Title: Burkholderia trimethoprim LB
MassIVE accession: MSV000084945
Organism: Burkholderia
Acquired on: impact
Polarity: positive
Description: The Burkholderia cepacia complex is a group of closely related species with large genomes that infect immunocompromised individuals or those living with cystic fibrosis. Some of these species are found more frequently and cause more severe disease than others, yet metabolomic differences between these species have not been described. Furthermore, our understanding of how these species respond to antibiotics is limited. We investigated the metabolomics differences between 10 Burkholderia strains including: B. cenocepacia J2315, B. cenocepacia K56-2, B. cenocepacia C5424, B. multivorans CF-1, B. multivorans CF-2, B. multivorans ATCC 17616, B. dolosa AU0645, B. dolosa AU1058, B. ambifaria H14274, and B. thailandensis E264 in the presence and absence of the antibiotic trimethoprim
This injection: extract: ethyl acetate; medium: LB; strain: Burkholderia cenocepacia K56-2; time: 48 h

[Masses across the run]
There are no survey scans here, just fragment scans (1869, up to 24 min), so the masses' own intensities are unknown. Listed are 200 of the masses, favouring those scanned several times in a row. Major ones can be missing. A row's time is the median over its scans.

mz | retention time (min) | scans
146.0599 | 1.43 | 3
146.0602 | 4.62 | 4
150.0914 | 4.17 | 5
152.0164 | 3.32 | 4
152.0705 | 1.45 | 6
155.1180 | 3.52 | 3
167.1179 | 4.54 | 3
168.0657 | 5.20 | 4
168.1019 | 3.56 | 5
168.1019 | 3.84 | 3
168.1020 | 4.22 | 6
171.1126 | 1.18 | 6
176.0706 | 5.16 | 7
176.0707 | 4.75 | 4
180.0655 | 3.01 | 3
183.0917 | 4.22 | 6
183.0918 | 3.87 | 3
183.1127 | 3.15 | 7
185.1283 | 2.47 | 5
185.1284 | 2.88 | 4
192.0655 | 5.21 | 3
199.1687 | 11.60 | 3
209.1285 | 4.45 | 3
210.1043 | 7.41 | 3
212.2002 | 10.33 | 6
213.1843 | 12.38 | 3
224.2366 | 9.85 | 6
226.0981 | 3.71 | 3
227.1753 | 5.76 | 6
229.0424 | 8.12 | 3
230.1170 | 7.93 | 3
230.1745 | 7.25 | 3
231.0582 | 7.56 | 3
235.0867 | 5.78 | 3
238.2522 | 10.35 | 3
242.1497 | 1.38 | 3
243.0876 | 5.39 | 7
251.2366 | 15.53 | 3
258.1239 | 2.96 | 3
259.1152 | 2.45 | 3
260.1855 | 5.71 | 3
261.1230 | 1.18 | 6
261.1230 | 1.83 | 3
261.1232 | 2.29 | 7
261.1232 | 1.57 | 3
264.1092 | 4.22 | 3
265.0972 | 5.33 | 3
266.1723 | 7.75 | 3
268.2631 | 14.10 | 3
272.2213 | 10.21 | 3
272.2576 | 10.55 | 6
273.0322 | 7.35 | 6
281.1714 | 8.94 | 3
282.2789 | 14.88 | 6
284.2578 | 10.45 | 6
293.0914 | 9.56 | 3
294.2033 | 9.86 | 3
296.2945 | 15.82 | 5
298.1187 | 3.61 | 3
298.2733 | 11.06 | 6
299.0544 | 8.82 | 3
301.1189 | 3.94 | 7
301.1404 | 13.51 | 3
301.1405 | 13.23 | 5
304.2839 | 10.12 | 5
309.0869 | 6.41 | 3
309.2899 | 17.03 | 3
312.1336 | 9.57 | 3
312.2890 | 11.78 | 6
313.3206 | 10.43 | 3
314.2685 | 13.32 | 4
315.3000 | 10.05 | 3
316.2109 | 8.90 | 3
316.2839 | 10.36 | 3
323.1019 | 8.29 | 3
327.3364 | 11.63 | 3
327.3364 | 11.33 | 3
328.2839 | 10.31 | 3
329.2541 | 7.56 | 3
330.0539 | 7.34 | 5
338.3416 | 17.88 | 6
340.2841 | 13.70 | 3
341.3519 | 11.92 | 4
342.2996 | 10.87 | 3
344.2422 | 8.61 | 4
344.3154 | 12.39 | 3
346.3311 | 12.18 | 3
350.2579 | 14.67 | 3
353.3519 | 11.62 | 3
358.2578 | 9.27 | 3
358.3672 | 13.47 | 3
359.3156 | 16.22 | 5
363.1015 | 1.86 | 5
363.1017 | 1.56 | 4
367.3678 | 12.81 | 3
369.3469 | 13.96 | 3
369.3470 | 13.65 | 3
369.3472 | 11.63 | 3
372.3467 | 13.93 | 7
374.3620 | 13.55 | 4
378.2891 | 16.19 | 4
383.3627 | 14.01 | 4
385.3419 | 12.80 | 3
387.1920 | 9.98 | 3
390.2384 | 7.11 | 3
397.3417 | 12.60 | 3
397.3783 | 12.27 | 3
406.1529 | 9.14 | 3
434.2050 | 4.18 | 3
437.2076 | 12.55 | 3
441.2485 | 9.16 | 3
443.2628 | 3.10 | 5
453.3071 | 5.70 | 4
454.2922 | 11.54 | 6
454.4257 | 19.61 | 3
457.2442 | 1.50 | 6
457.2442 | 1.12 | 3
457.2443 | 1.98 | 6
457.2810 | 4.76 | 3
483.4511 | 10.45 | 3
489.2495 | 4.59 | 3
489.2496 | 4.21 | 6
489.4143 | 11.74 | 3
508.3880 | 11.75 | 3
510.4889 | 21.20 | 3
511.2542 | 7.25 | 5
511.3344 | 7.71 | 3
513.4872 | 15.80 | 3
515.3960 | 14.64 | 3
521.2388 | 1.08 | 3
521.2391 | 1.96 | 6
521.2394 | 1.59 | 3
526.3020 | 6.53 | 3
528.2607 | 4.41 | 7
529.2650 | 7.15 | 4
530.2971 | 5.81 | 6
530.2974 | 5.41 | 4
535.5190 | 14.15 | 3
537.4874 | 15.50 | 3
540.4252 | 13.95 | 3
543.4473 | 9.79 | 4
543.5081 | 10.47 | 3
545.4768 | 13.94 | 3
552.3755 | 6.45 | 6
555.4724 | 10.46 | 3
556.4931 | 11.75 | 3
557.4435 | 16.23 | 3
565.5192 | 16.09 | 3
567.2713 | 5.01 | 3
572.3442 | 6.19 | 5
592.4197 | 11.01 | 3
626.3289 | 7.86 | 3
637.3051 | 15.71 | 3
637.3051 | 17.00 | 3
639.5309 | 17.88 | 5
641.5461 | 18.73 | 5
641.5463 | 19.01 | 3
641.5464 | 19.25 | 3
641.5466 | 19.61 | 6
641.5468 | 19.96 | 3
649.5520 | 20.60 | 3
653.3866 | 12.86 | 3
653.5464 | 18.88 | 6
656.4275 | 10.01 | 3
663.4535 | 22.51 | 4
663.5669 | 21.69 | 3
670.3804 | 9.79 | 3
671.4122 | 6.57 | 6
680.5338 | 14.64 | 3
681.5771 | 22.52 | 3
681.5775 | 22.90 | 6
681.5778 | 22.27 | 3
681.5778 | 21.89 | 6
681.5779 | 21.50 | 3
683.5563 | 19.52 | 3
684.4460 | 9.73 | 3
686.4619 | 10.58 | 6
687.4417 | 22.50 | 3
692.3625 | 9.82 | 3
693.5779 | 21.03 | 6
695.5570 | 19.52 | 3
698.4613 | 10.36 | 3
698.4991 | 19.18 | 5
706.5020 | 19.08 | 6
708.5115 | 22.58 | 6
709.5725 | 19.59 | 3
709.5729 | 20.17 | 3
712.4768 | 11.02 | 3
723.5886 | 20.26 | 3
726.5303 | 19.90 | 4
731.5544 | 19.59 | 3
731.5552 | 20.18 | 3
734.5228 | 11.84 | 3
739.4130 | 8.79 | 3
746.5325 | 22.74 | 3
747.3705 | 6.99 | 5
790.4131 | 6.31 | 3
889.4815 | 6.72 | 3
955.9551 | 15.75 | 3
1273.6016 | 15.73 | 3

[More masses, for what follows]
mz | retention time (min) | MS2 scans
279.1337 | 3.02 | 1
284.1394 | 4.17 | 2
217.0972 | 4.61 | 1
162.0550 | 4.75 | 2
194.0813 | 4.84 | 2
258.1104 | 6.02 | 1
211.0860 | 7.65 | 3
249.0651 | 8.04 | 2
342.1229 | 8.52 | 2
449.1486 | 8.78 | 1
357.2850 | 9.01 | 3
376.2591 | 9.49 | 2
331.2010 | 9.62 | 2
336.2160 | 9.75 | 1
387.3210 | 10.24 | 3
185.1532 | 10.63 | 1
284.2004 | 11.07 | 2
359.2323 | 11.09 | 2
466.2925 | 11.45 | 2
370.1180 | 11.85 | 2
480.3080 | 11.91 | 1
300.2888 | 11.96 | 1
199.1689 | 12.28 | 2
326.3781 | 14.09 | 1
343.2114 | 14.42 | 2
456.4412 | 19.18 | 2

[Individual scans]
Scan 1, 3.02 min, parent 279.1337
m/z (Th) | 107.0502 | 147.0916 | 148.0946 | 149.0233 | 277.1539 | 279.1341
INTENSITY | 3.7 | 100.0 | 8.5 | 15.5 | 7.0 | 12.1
[M+H]+ of C14H18N2O4, probably alpha-ribazole, Cc1cc2ncn(C3OC(CO)C(O)C3O)c2cc1C. Class: Nucleoside and nucleotide analogues.
Fragment ions: 279.1341 precursor | 149.0233 C8H5O3+ | 147.0916 C9H11N2+
Candidates for C14H18N2O4 [M+H]+, with the chance of each: alpha-ribazole, Cc1cc2ncn(C3OC(CO)C(O)C3O)c2cc1C (80%) | something else (20%)

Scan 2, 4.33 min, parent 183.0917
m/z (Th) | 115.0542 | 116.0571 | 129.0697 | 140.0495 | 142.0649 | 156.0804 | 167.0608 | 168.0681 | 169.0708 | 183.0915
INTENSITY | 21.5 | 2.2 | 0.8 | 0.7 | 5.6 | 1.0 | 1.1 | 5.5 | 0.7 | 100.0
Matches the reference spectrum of Harman. Formula C12H10N2, ion [M+H]+, structure Cc1nccc2c1[nH]c1ccccc12. Class: Alkaloids and derivatives / Harmala alkaloids.
Fragment ions: 183.0915 precursor | 168.0681 C11H8N2+• | 167.0608 C11H7N2+ (loss of CH4) | 156.0804 C11H10N+ (loss of HCN) | 142.0649 C10H8N+ (loss of C2H3N) | 140.0495 C10H6N+ (loss of C2H5N) | 129.0697 C10H9+ (loss of C2H2N2) | 115.0542 C9H7+ (loss of C3H4N2)

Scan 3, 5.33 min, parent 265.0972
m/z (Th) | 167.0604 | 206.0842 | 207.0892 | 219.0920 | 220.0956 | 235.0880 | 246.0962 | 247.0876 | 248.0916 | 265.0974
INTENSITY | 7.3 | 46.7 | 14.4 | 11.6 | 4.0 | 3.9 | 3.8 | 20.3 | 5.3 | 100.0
[M+H]+ of C16H12N2O2, probably Perlolyrine, OCc1ccc(-c2nccc3c2[nH]c2ccccc23)o1.
Fragment ions: 265.0974 precursor | 247.0876 C16H11N2O+ (loss of H2O) | 219.0920 C15H11N2+ (loss of CH2O2) | 206.0842 C14H10N2+• | 167.0604 C11H7N2+ (loss of C5H6O2)
Candidates for C16H12N2O2 [M+H]+, with the chance of each: Perlolyrine, OCc1ccc(-c2nccc3c2[nH]c2ccccc23)o1 (74%) | something else (26%)

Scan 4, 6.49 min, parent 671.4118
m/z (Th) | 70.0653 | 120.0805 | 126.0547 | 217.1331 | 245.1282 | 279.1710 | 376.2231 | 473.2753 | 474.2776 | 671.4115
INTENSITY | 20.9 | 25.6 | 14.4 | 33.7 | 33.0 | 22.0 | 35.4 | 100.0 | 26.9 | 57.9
[M+H]+ of C35H54N6O7; a weak lead is CC(C)CC(NC(=O)C(Cc1ccccc1)NC(=O)C1CCCN1C(=O)C1CCCN1C(=O)C(NC(=O)C(N)C(C)C)C(C)C)C(=O)O or something close to it. Class: Polypeptides.
Fragment ions: 671.4115 precursor | 473.2753 C25H37N4O5+ | 376.2231 C20H30N3O4+ | 279.1710 C15H23N2O3+ | 245.1282 C14H17N2O2+ | 217.1331 C13H17N2O+ | 126.0547 C6H8NO2+ | 120.0805 C8H10N+ | 70.0653 C4H8N+

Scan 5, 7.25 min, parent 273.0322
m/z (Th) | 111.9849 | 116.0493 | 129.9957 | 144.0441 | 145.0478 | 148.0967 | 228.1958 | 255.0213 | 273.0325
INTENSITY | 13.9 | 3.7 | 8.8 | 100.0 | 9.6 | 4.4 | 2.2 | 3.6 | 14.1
[M+H]+ of C13H8N2O3S, probably Indolokine A5, O=C(O)c1csc(C(=O)c2c[nH]c3ccccc23)n1. Class: Indoles and derivatives.
Fragment ions: 273.0325 precursor | 144.0441 C9H6NO+ | 129.9957 C4H4NO2S+ | 111.9849 C4H2NOS+
Candidates for C13H8N2O3S [M+H]+, with the chance of each: Indolokine A5, O=C(O)c1csc(C(=O)c2c[nH]c3ccccc23)n1 (74%) | 1H-indole-3-carbonyl 1,3-thiazole-4-carboxylate, O=C(OC(=O)c1c[nH]c2ccccc12)c1cscn1 (3%) | something else (23%)

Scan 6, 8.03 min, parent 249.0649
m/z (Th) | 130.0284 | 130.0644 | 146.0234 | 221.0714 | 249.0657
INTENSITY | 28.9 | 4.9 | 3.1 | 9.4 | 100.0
C15H8N2O2, seen as [M+H]+; assigned to Tryptanthrin, O=C1c2ccccc2-n2c1nc1ccccc1c2=O. Class: Diazanaphthalenes.
Fragment ions: 249.0657 precursor | 221.0714 C14H9N2O+ (loss of CO)
Candidates for C15H8N2O2 [M+H]+, with the chance of each: Tryptanthrin, O=C1c2ccccc2-n2c1nc1ccccc1c2=O (95%) | something else (5%)

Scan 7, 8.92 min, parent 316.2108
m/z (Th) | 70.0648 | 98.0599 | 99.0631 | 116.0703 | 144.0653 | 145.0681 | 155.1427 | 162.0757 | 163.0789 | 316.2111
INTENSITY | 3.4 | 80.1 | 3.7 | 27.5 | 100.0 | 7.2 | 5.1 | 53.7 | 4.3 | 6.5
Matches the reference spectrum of aminoadipic-acid-C10:0. Formula C16H29NO5, ion [M+H]+, structure CCCCCCCCCC(=O)NC(CCCC(=O)O)C(=O)O.
Fragment ions: 316.2111 precursor | 162.0757 C6H12NO4+ | 155.1427 C10H19O+ | 144.0653 C6H10NO3+ | 116.0703 C5H10NO2+ | 98.0599 C5H8NO+

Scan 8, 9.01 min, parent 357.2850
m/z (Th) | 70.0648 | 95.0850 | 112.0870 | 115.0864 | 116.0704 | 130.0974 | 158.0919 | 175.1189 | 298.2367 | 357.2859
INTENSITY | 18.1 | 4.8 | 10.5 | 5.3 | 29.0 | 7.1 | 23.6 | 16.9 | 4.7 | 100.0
Arg-C12:0, C18H36N4O3, [M+H]+, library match (level 2). SMILES CCCCCCCCCCCC(=O)NC(CCCN=C(N)N)C(=O)O The spectrum does not place double bonds or branches. (Carboxylic acids and derivatives).
Fragment ions: 357.2859 precursor | 298.2367 C17H32NO3+ (loss of CH5N3) | 175.1189 C6H15N4O2+ | 158.0919 C6H12N3O2+ | 130.0974 C5H12N3O+ | 116.0704 C5H10NO2+ | 115.0864 C5H11N2O+ | 112.0870 C5H10N3+ | 95.0850 C7H11+ | 70.0648 C4H8N+

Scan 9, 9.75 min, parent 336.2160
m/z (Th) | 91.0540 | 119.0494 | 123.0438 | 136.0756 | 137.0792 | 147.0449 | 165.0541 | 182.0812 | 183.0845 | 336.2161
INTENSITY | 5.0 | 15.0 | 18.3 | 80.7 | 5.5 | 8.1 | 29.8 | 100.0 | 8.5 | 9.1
Putatively C10:0 N-Acyl Tyrosine (C19H29NO4, [M+H]+): CCCCCCCCCC(=O)NC(Cc1ccc(O)cc1)C(=O)O. Class: Organic acids and derivatives > Carboxylic acids and derivatives.
Fragment ions: 336.2161 precursor | 182.0812 C9H12NO3+ | 165.0541 C9H9O3+ | 147.0449 C9H7O2+ | 136.0756 C8H10NO+ tyrosine immonium | 123.0438 C7H7O2+ | 119.0494 C8H7O+ | 91.0540 C7H7+ benzyl/tropylium

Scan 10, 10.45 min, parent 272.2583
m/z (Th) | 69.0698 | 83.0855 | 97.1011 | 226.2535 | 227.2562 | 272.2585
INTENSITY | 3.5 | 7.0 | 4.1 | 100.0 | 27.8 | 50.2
[M+H]+ of C16H33NO2; a weak lead is 2-aminohexadecanoic acid, CCCCCCCCCCCCCCC(N)C(=O)O or something close to it. Class: Carboxylic acids and derivatives.
Fragment ions: 272.2585 precursor | 226.2535 C15H32N+ (loss of CH2O2) | 97.1011 C7H13+ | 83.0855 C6H11+

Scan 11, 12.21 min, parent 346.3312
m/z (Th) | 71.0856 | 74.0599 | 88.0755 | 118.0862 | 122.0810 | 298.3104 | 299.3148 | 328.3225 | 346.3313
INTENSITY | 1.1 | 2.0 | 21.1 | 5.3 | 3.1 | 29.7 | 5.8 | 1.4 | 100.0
[M+H]+ of C20H43NO3; a weak lead is N,N-bis(2-hydroxyethyl)hexadecan-1-amine oxide, CCCCCCCCCCCCCCCC[N+]([O-])(CCO)CCO or something close to it. Class: Organonitrogen compounds.
Fragment ions: 346.3313 precursor | 328.3225 C20H42NO2+ (loss of H2O) | 298.3104 C19H40NO+ (loss of CH4O2) | 122.0810 C4H12NO3+ | 118.0862 C5H12NO2+ | 88.0755 C4H10NO+ | 74.0599 C3H8NO+

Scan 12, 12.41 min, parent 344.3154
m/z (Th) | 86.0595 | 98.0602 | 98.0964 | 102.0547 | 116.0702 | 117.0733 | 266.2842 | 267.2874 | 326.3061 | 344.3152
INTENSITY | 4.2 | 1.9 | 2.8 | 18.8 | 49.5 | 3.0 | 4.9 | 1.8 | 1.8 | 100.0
Likely CCCCCCCCCCCCCCCCNC(C(=O)O)C(C)O or a close isomer (C20H41NO3, [M+H]+). Class: Carboxylic acids and derivatives.
Fragment ions: 344.3152 precursor | 266.2842 C18H36N+ (loss of C2H6O3) | 116.0702 C5H10NO2+ | 102.0547 C4H8NO2+ | 98.0964 C6H12N+ | 86.0595 C4H8NO+

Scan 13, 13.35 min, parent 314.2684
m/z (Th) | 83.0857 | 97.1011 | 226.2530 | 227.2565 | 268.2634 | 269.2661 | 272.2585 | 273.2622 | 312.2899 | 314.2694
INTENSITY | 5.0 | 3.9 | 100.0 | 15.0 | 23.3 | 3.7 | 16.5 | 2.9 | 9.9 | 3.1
[M+H]+ of C18H35NO3; a weak lead is 2-acetamidohexadecanoic acid, CCCCCCCCCCCCCCC(NC(C)=O)C(=O)O or something close to it. Class: Carboxylic acids and derivatives.
Fragment ions: 314.2694 precursor | 272.2585 C16H34NO2+ (loss of C2H2O) | 268.2634 C17H34NO+ (loss of CH2O2) | 226.2530 C15H32N+ (loss of C3H4O3) | 83.0857 C6H11+

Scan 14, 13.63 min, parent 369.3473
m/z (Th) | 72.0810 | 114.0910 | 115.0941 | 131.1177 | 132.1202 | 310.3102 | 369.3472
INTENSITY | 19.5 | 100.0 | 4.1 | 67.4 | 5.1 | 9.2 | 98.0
[M+H]+ of C22H44N2O2; a weak lead is CCCCCCCCCCCCCCCC(=O)NCCCCNC(C)=O or something close to it. This structure is predicted, not taken from a compound database. Class: Carboximidic acids and derivatives.
Fragment ions: 369.3472 precursor | 310.3102 C20H40NO+ (loss of C2H5NO) | 131.1177 C6H15N2O+ | 114.0910 C6H12NO+ | 72.0810 C4H10N+

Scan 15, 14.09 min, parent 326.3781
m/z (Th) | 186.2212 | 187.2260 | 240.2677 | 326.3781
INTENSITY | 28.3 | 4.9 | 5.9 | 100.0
Likely Didecyl-dimethylammonium, CCCCCCCCCC[N+](C)(C)CCCCCCCCCC or a close isomer (C22H48N, [M]+). Class: Organonitrogen compounds.
Fragment ions: 326.3781 precursor | 240.2677 C16H34N+ (loss of C6H14) | 186.2212 C12H28N+

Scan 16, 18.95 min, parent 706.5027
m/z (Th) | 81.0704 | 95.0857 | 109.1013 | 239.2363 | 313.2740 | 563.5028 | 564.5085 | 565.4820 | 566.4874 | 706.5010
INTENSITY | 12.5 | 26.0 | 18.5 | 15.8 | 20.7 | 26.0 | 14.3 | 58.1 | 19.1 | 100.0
A weak lead: PE 32:1;O, C37H72NO9P, [M+H]+.
Fragment ions: 706.5010 precursor | 565.4820 C35H65O5+ | 563.5028 C36H67O4+ | 313.2740 C19H37O3+ | 239.2363 C16H31O+ | 109.1013 C8H13+ | 95.0857 C7H11+ | 81.0704 C6H9+

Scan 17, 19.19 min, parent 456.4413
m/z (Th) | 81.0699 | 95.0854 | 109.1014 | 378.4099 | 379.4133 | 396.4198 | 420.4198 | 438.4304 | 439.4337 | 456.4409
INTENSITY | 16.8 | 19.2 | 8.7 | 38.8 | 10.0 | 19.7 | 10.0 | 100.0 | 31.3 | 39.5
Likely the lipid Cer 28:0;O2 (C28H57NO3, [M+H]+).
Fragment ions: 456.4409 precursor | 438.4304 C28H56NO2+ (loss of H2O) | 420.4198 C28H54NO+ (loss of 2 H2O) | 396.4198 C26H54NO+ (loss of C2H4O2) | 378.4099 C26H52N+ (loss of C2H6O3) | 109.1014 C8H13+ | 95.0854 C7H11+ | 81.0699 C6H9+

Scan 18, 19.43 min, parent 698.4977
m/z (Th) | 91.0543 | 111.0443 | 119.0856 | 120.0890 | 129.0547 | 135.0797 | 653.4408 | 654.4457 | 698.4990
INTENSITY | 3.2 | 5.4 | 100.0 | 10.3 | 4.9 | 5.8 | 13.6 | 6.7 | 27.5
[M+NH4]+ of C42H64O7; a weak lead is CCCCCCCCCCCCCCCCCC(=O)OCC(O)C1OC(c2ccc(C)c(C)c2)OC2COC(c3ccc(C)c(C)c3)OC21 or something close to it. A better scan would help confirm this.
Fragment ions: 698.4990 precursor | 653.4408 C40H61O7+ (loss of C2H7N) | 135.0797 C9H11O+ | 129.0547 C6H9O3+ | 119.0856 C9H11+ | 111.0443 C6H7O2+
Candidates for C42H64O7 [M+NH4]+, with the chance of each: CCCCCCCCCCCCCCCCCC(=O)OCC(O)C1OC(c2ccc(C)c(C)c2)OC2COC(c3ccc(C)c(C)c3)OC21 (34%) | something else (66%)

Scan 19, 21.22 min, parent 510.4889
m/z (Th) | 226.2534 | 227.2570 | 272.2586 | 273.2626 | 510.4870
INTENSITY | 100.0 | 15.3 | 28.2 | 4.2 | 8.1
Likely 2-(hexadecanoylamino)hexadecanoic acid, CCCCCCCCCCCCCCCC(=O)NC(CCCCCCCCCCCCCC)C(=O)O or a close isomer (C32H63NO3, [M+H]+). Class: Carboxylic acids and derivatives.
Fragment ions: 510.4870 precursor | 272.2586 C16H34NO2+ | 226.2534 C15H32N+

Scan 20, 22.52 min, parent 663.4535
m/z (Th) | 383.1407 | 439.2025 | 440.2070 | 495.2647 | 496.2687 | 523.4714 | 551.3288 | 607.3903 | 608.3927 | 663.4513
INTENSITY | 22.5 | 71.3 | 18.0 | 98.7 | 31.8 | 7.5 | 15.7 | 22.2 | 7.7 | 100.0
Neutral formula C42H63O4P ([M+H]+); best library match Tris(2,4-di-tert-butylphenyl)phosphate, SMILES CC(C)(C)c1ccc(OP(=O)(Oc2ccc(C(C)(C)C)cc2C(C)(C)C)Oc2ccc(C(C)(C)C)cc2C(C)(C)C)c(C(C)(C)C)c1. Belongs to Organic acids and derivatives / Organic phosphoric acids and derivatives.
Fragment ions: 663.4513 precursor | 607.3903 C38H56O4P+ (loss of C4H8) | 551.3288 C34H48O4P+ | 495.2647 C30H40O4P+ | 439.2025 C26H32O4P+ | 383.1407 C22H24O4P+

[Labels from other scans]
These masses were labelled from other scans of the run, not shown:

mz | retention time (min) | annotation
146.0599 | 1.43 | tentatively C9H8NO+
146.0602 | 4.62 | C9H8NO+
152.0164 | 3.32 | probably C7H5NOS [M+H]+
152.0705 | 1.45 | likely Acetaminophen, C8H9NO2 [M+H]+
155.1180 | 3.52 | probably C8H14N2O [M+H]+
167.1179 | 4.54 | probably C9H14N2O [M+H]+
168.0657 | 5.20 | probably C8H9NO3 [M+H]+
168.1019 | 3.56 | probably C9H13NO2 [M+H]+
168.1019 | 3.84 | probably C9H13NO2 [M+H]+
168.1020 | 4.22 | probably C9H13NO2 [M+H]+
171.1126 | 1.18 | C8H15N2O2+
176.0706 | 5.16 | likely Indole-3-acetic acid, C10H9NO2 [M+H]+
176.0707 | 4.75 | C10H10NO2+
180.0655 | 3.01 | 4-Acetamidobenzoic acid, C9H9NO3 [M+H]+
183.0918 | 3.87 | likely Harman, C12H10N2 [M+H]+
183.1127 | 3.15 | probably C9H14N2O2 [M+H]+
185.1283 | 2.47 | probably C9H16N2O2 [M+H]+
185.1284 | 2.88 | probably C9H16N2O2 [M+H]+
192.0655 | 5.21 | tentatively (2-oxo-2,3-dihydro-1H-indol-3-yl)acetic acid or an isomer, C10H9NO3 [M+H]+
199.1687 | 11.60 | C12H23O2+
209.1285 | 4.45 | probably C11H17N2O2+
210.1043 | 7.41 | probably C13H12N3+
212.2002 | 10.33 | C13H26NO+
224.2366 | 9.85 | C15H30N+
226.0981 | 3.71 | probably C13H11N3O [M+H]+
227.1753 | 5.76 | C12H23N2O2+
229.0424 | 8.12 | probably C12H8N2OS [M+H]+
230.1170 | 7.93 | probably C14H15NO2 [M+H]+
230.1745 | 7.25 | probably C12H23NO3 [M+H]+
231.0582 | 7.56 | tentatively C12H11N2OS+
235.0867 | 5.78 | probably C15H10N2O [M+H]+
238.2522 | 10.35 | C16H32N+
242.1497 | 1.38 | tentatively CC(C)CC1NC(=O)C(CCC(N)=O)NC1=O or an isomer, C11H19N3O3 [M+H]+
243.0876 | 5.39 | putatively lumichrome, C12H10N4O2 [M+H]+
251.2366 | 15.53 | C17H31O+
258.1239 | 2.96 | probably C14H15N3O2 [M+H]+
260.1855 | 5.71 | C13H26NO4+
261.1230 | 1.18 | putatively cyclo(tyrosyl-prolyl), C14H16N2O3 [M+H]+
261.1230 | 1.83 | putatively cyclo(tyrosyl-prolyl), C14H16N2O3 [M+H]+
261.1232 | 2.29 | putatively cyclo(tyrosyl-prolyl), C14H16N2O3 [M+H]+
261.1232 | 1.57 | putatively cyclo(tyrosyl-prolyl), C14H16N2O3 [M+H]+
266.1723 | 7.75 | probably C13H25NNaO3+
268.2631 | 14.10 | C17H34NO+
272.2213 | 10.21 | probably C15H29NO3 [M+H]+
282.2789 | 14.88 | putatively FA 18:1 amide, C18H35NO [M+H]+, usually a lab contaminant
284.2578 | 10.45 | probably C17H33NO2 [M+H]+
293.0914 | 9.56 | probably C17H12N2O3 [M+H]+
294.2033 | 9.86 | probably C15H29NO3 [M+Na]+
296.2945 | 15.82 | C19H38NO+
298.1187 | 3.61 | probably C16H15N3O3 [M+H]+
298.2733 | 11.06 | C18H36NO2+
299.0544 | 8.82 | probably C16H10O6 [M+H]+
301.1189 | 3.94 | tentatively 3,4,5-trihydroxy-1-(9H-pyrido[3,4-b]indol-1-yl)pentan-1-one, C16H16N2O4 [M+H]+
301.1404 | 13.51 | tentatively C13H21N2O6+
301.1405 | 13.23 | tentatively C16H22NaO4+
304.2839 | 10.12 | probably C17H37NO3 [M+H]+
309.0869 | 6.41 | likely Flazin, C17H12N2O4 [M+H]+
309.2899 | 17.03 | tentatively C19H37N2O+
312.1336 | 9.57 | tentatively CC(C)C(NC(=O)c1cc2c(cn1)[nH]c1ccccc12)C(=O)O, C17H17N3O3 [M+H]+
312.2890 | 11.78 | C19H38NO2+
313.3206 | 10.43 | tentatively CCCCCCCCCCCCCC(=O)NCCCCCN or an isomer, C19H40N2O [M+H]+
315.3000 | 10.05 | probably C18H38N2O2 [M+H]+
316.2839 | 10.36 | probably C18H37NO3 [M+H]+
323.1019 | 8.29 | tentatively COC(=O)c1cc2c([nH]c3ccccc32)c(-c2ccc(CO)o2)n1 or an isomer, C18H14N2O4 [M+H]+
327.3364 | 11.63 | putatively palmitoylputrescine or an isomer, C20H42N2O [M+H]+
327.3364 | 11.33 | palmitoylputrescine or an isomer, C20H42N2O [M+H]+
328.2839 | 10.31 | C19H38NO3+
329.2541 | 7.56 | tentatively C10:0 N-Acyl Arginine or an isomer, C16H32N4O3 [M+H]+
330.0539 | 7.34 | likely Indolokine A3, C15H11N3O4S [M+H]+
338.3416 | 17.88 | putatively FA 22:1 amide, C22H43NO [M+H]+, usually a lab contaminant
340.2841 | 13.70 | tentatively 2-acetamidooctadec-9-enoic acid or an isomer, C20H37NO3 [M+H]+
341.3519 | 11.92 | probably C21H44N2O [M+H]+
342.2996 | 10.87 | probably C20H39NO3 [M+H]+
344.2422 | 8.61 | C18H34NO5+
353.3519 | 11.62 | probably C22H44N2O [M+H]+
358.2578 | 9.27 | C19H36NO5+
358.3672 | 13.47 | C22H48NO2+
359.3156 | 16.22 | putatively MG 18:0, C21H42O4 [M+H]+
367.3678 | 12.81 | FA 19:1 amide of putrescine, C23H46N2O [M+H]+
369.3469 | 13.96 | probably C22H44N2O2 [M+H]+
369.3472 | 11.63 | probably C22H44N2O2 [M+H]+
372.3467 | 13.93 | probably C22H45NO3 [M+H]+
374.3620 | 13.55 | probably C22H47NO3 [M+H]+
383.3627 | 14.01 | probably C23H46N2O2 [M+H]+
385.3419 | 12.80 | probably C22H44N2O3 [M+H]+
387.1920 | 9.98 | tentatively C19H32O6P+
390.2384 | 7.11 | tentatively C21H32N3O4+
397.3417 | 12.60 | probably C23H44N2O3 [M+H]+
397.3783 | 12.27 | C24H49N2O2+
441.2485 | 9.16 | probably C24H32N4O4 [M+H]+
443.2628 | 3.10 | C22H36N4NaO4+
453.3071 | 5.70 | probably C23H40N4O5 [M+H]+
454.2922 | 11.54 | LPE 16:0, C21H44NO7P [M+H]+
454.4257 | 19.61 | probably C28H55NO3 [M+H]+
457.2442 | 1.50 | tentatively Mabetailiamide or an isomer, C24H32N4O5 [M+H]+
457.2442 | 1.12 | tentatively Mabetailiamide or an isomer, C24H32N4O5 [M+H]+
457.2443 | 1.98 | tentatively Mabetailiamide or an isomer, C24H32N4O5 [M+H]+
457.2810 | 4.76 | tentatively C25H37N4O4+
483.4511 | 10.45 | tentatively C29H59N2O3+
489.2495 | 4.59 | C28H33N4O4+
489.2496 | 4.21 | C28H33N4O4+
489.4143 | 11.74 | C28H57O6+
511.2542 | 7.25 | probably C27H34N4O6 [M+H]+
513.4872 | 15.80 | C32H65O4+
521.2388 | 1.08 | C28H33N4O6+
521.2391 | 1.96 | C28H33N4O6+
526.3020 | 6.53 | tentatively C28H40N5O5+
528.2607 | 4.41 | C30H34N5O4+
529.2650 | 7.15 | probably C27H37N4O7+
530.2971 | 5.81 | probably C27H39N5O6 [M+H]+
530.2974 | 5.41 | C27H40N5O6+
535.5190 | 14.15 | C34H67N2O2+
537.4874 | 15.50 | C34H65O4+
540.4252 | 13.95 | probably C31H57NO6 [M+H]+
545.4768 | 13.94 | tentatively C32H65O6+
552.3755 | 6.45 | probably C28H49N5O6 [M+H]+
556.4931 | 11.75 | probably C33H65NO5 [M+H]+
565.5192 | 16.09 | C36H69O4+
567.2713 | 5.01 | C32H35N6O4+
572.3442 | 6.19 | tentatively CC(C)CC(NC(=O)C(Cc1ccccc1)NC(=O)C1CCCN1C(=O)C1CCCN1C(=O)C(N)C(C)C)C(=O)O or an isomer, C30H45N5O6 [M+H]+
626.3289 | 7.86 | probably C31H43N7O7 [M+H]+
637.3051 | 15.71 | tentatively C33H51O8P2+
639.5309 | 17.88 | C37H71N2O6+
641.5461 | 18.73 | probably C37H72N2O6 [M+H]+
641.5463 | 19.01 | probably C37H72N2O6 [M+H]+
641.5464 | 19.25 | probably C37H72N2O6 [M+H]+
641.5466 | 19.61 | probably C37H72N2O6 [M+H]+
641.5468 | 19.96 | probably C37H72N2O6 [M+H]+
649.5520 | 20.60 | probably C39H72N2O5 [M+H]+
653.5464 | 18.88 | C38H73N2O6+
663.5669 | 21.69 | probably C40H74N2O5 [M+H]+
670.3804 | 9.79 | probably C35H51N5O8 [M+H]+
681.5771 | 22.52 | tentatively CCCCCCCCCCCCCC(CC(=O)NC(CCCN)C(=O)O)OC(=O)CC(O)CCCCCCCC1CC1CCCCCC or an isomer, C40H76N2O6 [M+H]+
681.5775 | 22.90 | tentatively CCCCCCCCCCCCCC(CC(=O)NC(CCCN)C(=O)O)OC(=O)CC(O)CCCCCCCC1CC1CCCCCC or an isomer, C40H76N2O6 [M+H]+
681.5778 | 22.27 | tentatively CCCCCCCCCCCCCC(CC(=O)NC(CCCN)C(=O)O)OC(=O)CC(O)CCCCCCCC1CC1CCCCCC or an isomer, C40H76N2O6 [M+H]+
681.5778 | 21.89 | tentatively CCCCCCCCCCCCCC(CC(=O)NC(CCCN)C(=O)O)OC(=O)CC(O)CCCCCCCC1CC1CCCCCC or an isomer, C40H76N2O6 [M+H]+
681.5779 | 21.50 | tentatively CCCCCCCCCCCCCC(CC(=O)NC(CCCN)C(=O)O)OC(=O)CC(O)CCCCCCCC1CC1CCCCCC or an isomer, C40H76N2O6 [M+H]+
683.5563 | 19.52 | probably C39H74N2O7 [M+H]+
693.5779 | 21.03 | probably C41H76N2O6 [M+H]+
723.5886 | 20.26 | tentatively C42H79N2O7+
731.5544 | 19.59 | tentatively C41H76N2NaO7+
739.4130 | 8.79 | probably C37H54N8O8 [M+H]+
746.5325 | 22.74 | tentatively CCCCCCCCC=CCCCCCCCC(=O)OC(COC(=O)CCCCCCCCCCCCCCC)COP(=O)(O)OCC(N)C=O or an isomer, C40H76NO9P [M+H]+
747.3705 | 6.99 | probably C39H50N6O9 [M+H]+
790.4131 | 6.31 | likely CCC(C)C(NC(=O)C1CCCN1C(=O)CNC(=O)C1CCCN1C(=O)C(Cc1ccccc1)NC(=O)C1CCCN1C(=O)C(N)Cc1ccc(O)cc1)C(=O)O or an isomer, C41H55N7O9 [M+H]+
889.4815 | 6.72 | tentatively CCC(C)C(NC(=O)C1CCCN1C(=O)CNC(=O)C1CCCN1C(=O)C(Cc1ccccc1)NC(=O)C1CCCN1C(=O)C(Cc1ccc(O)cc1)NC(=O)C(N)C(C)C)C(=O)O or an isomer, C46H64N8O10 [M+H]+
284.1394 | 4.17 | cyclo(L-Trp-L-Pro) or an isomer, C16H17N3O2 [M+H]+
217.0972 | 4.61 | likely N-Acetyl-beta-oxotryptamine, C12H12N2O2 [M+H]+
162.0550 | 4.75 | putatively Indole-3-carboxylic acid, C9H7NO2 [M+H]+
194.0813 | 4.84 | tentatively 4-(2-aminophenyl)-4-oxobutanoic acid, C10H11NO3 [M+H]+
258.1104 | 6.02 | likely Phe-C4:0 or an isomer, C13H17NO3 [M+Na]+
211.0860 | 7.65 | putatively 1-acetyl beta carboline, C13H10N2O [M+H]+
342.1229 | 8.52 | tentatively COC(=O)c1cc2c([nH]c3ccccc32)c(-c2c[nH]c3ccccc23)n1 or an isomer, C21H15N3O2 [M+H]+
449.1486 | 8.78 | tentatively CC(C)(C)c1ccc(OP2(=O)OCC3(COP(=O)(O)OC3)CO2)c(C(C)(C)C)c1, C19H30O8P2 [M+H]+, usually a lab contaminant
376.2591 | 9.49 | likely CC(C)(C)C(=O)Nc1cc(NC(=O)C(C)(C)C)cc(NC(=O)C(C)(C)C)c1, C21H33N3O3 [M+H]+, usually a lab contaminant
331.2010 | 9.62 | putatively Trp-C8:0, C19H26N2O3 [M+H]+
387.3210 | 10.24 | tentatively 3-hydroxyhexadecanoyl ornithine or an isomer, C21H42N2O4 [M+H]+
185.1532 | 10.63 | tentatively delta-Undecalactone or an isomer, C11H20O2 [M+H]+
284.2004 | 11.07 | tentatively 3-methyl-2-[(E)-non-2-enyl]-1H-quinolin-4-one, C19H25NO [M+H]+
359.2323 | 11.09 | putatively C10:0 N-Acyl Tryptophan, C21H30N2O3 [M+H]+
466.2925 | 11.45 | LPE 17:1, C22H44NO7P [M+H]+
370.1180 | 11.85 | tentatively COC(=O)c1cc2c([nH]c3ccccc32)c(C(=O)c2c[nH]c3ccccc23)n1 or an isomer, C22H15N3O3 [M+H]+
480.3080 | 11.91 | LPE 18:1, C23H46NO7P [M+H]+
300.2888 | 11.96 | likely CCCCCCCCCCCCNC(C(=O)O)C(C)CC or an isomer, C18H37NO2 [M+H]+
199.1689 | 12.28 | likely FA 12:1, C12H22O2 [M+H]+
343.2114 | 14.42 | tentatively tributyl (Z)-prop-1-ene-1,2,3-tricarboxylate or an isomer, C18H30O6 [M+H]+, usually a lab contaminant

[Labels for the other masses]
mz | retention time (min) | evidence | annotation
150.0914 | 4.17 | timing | probably [M+H-H2O]+ of the molecule that gives 168.1020 (C9H13NO2)
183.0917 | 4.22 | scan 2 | putatively Harman, C12H10N2 [M+H]+
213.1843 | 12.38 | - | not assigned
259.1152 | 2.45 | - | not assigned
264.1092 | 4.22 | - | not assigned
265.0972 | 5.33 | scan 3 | likely Perlolyrine, C16H12N2O2 [M+H]+
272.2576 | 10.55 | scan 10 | tentatively 2-aminohexadecanoic acid or an isomer, C16H33NO2 [M+H]+
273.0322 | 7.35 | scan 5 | likely Indolokine A5, C13H8N2O3S [M+H]+
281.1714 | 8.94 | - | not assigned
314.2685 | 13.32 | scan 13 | tentatively 2-acetamidohexadecanoic acid or an isomer, C18H35NO3 [M+H]+
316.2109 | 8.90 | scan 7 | putatively aminoadipic-acid-C10:0, C16H29NO5 [M+H]+
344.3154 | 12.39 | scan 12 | likely CCCCCCCCCCCCCCCCNC(C(=O)O)C(C)O or an isomer, C20H41NO3 [M+H]+
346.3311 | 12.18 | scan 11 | tentatively N,N-bis(2-hydroxyethyl)hexadecan-1-amine oxide or an isomer, C20H43NO3 [M+H]+, usually a lab contaminant
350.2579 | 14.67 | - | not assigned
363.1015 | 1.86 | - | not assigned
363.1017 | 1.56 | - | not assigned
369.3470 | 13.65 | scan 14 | tentatively CCCCCCCCCCCCCCCC(=O)NCCCCNC(C)=O or an isomer, C22H44N2O2 [M+H]+
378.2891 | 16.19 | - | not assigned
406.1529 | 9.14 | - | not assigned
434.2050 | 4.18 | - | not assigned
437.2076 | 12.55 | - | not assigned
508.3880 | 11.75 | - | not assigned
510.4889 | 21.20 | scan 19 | likely 2-(hexadecanoylamino)hexadecanoic acid or an isomer, C32H63NO3 [M+H]+
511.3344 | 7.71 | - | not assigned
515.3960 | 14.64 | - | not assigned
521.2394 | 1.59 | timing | probably [2M+H]+ of the molecule that gives 261.1232 (putatively cyclo(tyrosyl-prolyl))
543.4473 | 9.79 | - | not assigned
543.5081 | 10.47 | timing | probably [2M+H]+ of the molecule that gives 272.2576 (tentatively 2-aminohexadecanoic acid or an isomer)
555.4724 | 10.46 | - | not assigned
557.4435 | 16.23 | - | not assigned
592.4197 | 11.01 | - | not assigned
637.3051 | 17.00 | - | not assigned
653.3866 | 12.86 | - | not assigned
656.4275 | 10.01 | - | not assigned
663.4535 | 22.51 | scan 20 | putatively Tris(2,4-di-tert-butylphenyl)phosphate, C42H63O4P [M+H]+, usually a lab contaminant
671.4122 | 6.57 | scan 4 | tentatively CC(C)CC(NC(=O)C(Cc1ccccc1)NC(=O)C1CCCN1C(=O)C1CCCN1C(=O)C(NC(=O)C(N)C(C)C)C(C)C)C(=O)O or an isomer, C35H54N6O7 [M+H]+
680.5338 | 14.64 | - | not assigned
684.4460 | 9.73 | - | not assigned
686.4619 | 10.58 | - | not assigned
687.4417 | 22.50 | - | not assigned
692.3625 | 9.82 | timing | probably [M+Na]+ of the molecule that gives 670.3804 (C35H51N5O8)
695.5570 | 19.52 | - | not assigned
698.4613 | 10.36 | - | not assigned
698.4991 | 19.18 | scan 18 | tentatively CCCCCCCCCCCCCCCCCC(=O)OCC(O)C1OC(c2ccc(C)c(C)c2)OC2COC(c3ccc(C)c(C)c3)OC21 or an isomer, C42H64O7 [M+NH4]+
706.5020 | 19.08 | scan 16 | tentatively PE 32:1;O, C37H72NO9P [M+H]+
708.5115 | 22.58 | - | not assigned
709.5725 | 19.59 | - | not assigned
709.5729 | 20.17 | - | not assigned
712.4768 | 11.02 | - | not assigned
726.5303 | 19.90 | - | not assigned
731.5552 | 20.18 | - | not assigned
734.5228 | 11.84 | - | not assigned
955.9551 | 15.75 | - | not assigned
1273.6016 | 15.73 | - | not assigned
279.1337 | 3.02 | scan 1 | likely alpha-ribazole, C14H18N2O4 [M+H]+
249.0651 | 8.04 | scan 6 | Tryptanthrin, C15H8N2O2 [M+H]+
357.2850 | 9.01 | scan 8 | putatively Arg-C12:0 or an isomer, C18H36N4O3 [M+H]+
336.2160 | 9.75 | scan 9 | putatively C10:0 N-Acyl Tyrosine, C19H29NO4 [M+H]+
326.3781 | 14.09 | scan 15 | likely Didecyl-dimethylammonium or an isomer, C22H48N [M]+, usually a lab contaminant
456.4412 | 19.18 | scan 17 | likely Cer 28:0;O2, C28H57NO3 [M+H]+

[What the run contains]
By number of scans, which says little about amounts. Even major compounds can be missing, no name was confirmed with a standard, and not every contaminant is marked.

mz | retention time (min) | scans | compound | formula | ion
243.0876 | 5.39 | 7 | putatively lumichrome | C12H10N4O2 | [M+H]+
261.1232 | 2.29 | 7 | putatively cyclo(tyrosyl-prolyl) | C14H16N2O3 | [M+H]+
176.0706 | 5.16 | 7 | likely Indole-3-acetic acid | C10H9NO2 | [M+H]+
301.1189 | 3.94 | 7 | tentatively 3,4,5-trihydroxy-1-(9H-pyrido[3,4-b]indol-1-yl)pentan-1-one | C16H16N2O4 | [M+H]+
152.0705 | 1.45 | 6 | likely Acetaminophen | C8H9NO2 | [M+H]+
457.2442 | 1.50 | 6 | tentatively Mabetailiamide or an isomer | C24H32N4O5 | [M+H]+
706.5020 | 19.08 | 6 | tentatively PE 32:1;O | C37H72NO9P | [M+H]+
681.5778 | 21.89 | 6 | tentatively CCCCCCCCCCCCCC(CC(=O)NC(CCCN)C(=O)O)OC(=O)CC(O)CCCCCCCC1CC1CCCCCC or an isomer | C40H76N2O6 | [M+H]+
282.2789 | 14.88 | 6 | putatively FA 18:1 amide, usually a lab contaminant | C18H35NO | [M+H]+
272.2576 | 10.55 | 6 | tentatively 2-aminohexadecanoic acid or an isomer | C16H33NO2 | [M+H]+
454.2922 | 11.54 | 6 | LPE 16:0 | C21H44NO7P | [M+H]+
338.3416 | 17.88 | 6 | putatively FA 22:1 amide, usually a lab contaminant | C22H43NO | [M+H]+
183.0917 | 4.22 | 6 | putatively Harman | C12H10N2 | [M+H]+
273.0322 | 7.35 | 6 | likely Indolokine A5 | C13H8N2O3S | [M+H]+
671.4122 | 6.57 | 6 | tentatively CC(C)CC(NC(=O)C(Cc1ccccc1)NC(=O)C1CCCN1C(=O)C1CCCN1C(=O)C(NC(=O)C(N)C(C)C)C(C)C)C(=O)O or an isomer | C35H54N6O7 | [M+H]+
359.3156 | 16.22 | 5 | putatively MG 18:0 | C21H42O4 | [M+H]+
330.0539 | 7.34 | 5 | likely Indolokine A3 | C15H11N3O4S | [M+H]+
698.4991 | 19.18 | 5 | tentatively CCCCCCCCCCCCCCCCCC(=O)OCC(O)C1OC(c2ccc(C)c(C)c2)OC2COC(c3ccc(C)c(C)c3)OC21 or an isomer | C42H64O7 | [M+NH4]+
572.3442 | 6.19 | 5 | tentatively CC(C)CC(NC(=O)C(Cc1ccccc1)NC(=O)C1CCCN1C(=O)C1CCCN1C(=O)C(N)C(C)C)C(=O)O or an isomer | C30H45N5O6 | [M+H]+
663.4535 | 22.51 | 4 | putatively Tris(2,4-di-tert-butylphenyl)phosphate, usually a lab contaminant | C42H63O4P | [M+H]+
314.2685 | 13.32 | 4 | tentatively 2-acetamidohexadecanoic acid or an isomer | C18H35NO3 | [M+H]+
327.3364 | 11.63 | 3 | putatively palmitoylputrescine or an isomer | C20H42N2O | [M+H]+
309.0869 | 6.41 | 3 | likely Flazin | C17H12N2O4 | [M+H]+
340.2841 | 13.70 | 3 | tentatively 2-acetamidooctadec-9-enoic acid or an isomer | C20H37NO3 | [M+H]+
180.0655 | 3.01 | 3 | 4-Acetamidobenzoic acid | C9H9NO3 | [M+H]+
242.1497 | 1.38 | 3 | tentatively CC(C)CC1NC(=O)C(CCC(N)=O)NC1=O or an isomer | C11H19N3O3 | [M+H]+
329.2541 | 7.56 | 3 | tentatively C10:0 N-Acyl Arginine or an isomer | C16H32N4O3 | [M+H]+
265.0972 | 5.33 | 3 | likely Perlolyrine | C16H12N2O2 | [M+H]+
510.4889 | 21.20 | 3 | likely 2-(hexadecanoylamino)hexadecanoic acid or an isomer | C32H63NO3 | [M+H]+
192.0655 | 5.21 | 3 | tentatively (2-oxo-2,3-dihydro-1H-indol-3-yl)acetic acid or an isomer | C10H9NO3 | [M+H]+
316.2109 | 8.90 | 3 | putatively aminoadipic-acid-C10:0 | C16H29NO5 | [M+H]+
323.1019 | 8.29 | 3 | tentatively COC(=O)c1cc2c([nH]c3ccccc32)c(-c2ccc(CO)o2)n1 or an isomer | C18H14N2O4 | [M+H]+
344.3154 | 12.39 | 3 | likely CCCCCCCCCCCCCCCCNC(C(=O)O)C(C)O or an isomer | C20H41NO3 | [M+H]+
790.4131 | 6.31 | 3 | likely CCC(C)C(NC(=O)C1CCCN1C(=O)CNC(=O)C1CCCN1C(=O)C(Cc1ccccc1)NC(=O)C1CCCN1C(=O)C(N)Cc1ccc(O)cc1)C(=O)O or an isomer | C41H55N7O9 | [M+H]+
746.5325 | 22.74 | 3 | tentatively CCCCCCCCC=CCCCCCCCC(=O)OC(COC(=O)CCCCCCCCCCCCCCC)COP(=O)(O)OCC(N)C=O or an isomer | C40H76NO9P | [M+H]+
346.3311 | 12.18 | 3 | tentatively N,N-bis(2-hydroxyethyl)hexadecan-1-amine oxide or an isomer, usually a lab contaminant | C20H43NO3 | [M+H]+
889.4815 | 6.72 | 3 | tentatively CCC(C)C(NC(=O)C1CCCN1C(=O)CNC(=O)C1CCCN1C(=O)C(Cc1ccccc1)NC(=O)C1CCCN1C(=O)C(Cc1ccc(O)cc1)NC(=O)C(N)C(C)C)C(=O)O or an isomer | C46H64N8O10 | [M+H]+
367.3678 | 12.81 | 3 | FA 19:1 amide of putrescine | C23H46N2O | [M+H]+
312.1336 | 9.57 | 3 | tentatively CC(C)C(NC(=O)c1cc2c(cn1)[nH]c1ccccc12)C(=O)O | C17H17N3O3 | [M+H]+
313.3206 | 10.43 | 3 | tentatively CCCCCCCCCCCCCC(=O)NCCCCCN or an isomer | C19H40N2O | [M+H]+
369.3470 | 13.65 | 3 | tentatively CCCCCCCCCCCCCCCC(=O)NCCCCNC(C)=O or an isomer | C22H44N2O2 | [M+H]+
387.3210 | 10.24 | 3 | tentatively 3-hydroxyhexadecanoyl ornithine or an isomer | C21H42N2O4 | [M+H]+
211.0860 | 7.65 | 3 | putatively 1-acetyl beta carboline | C13H10N2O | [M+H]+
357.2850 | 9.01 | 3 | putatively Arg-C12:0 or an isomer | C18H36N4O3 | [M+H]+
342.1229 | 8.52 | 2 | tentatively COC(=O)c1cc2c([nH]c3ccccc32)c(-c2c[nH]c3ccccc23)n1 or an isomer | C21H15N3O2 | [M+H]+
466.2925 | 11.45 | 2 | LPE 17:1 | C22H44NO7P | [M+H]+
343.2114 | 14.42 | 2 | tentatively tributyl (Z)-prop-1-ene-1,2,3-tricarboxylate or an isomer, usually a lab contaminant | C18H30O6 | [M+H]+
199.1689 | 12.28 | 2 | likely FA 12:1 | C12H22O2 | [M+H]+
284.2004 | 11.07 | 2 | tentatively 3-methyl-2-[(E)-non-2-enyl]-1H-quinolin-4-one | C19H25NO | [M+H]+
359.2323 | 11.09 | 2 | putatively C10:0 N-Acyl Tryptophan | C21H30N2O3 | [M+H]+
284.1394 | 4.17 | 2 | cyclo(L-Trp-L-Pro) or an isomer | C16H17N3O2 | [M+H]+
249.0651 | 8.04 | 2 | Tryptanthrin | C15H8N2O2 | [M+H]+
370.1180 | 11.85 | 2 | tentatively COC(=O)c1cc2c([nH]c3ccccc32)c(C(=O)c2c[nH]c3ccccc23)n1 or an isomer | C22H15N3O3 | [M+H]+
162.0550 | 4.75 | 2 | putatively Indole-3-carboxylic acid | C9H7NO2 | [M+H]+
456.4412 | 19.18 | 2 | likely Cer 28:0;O2 | C28H57NO3 | [M+H]+
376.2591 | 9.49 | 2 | likely CC(C)(C)C(=O)Nc1cc(NC(=O)C(C)(C)C)cc(NC(=O)C(C)(C)C)c1, usually a lab contaminant | C21H33N3O3 | [M+H]+
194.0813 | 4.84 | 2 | tentatively 4-(2-aminophenyl)-4-oxobutanoic acid | C10H11NO3 | [M+H]+
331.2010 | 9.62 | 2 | putatively Trp-C8:0 | C19H26N2O3 | [M+H]+
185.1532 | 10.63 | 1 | tentatively delta-Undecalactone or an isomer | C11H20O2 | [M+H]+
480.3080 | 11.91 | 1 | LPE 18:1 | C23H46NO7P | [M+H]+
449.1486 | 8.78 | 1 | tentatively CC(C)(C)c1ccc(OP2(=O)OCC3(COP(=O)(O)OC3)CO2)c(C(C)(C)C)c1, usually a lab contaminant | C19H30O8P2 | [M+H]+
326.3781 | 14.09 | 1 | likely Didecyl-dimethylammonium or an isomer, usually a lab contaminant | C22H48N | [M]+
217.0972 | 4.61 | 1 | likely N-Acetyl-beta-oxotryptamine | C12H12N2O2 | [M+H]+
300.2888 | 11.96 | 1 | likely CCCCCCCCCCCCNC(C(=O)O)C(C)CC or an isomer | C18H37NO2 | [M+H]+
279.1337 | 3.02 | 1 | likely alpha-ribazole | C14H18N2O4 | [M+H]+
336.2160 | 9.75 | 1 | putatively C10:0 N-Acyl Tyrosine | C19H29NO4 | [M+H]+
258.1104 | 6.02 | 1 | likely Phe-C4:0 or an isomer | C13H17NO3 | [M+Na]+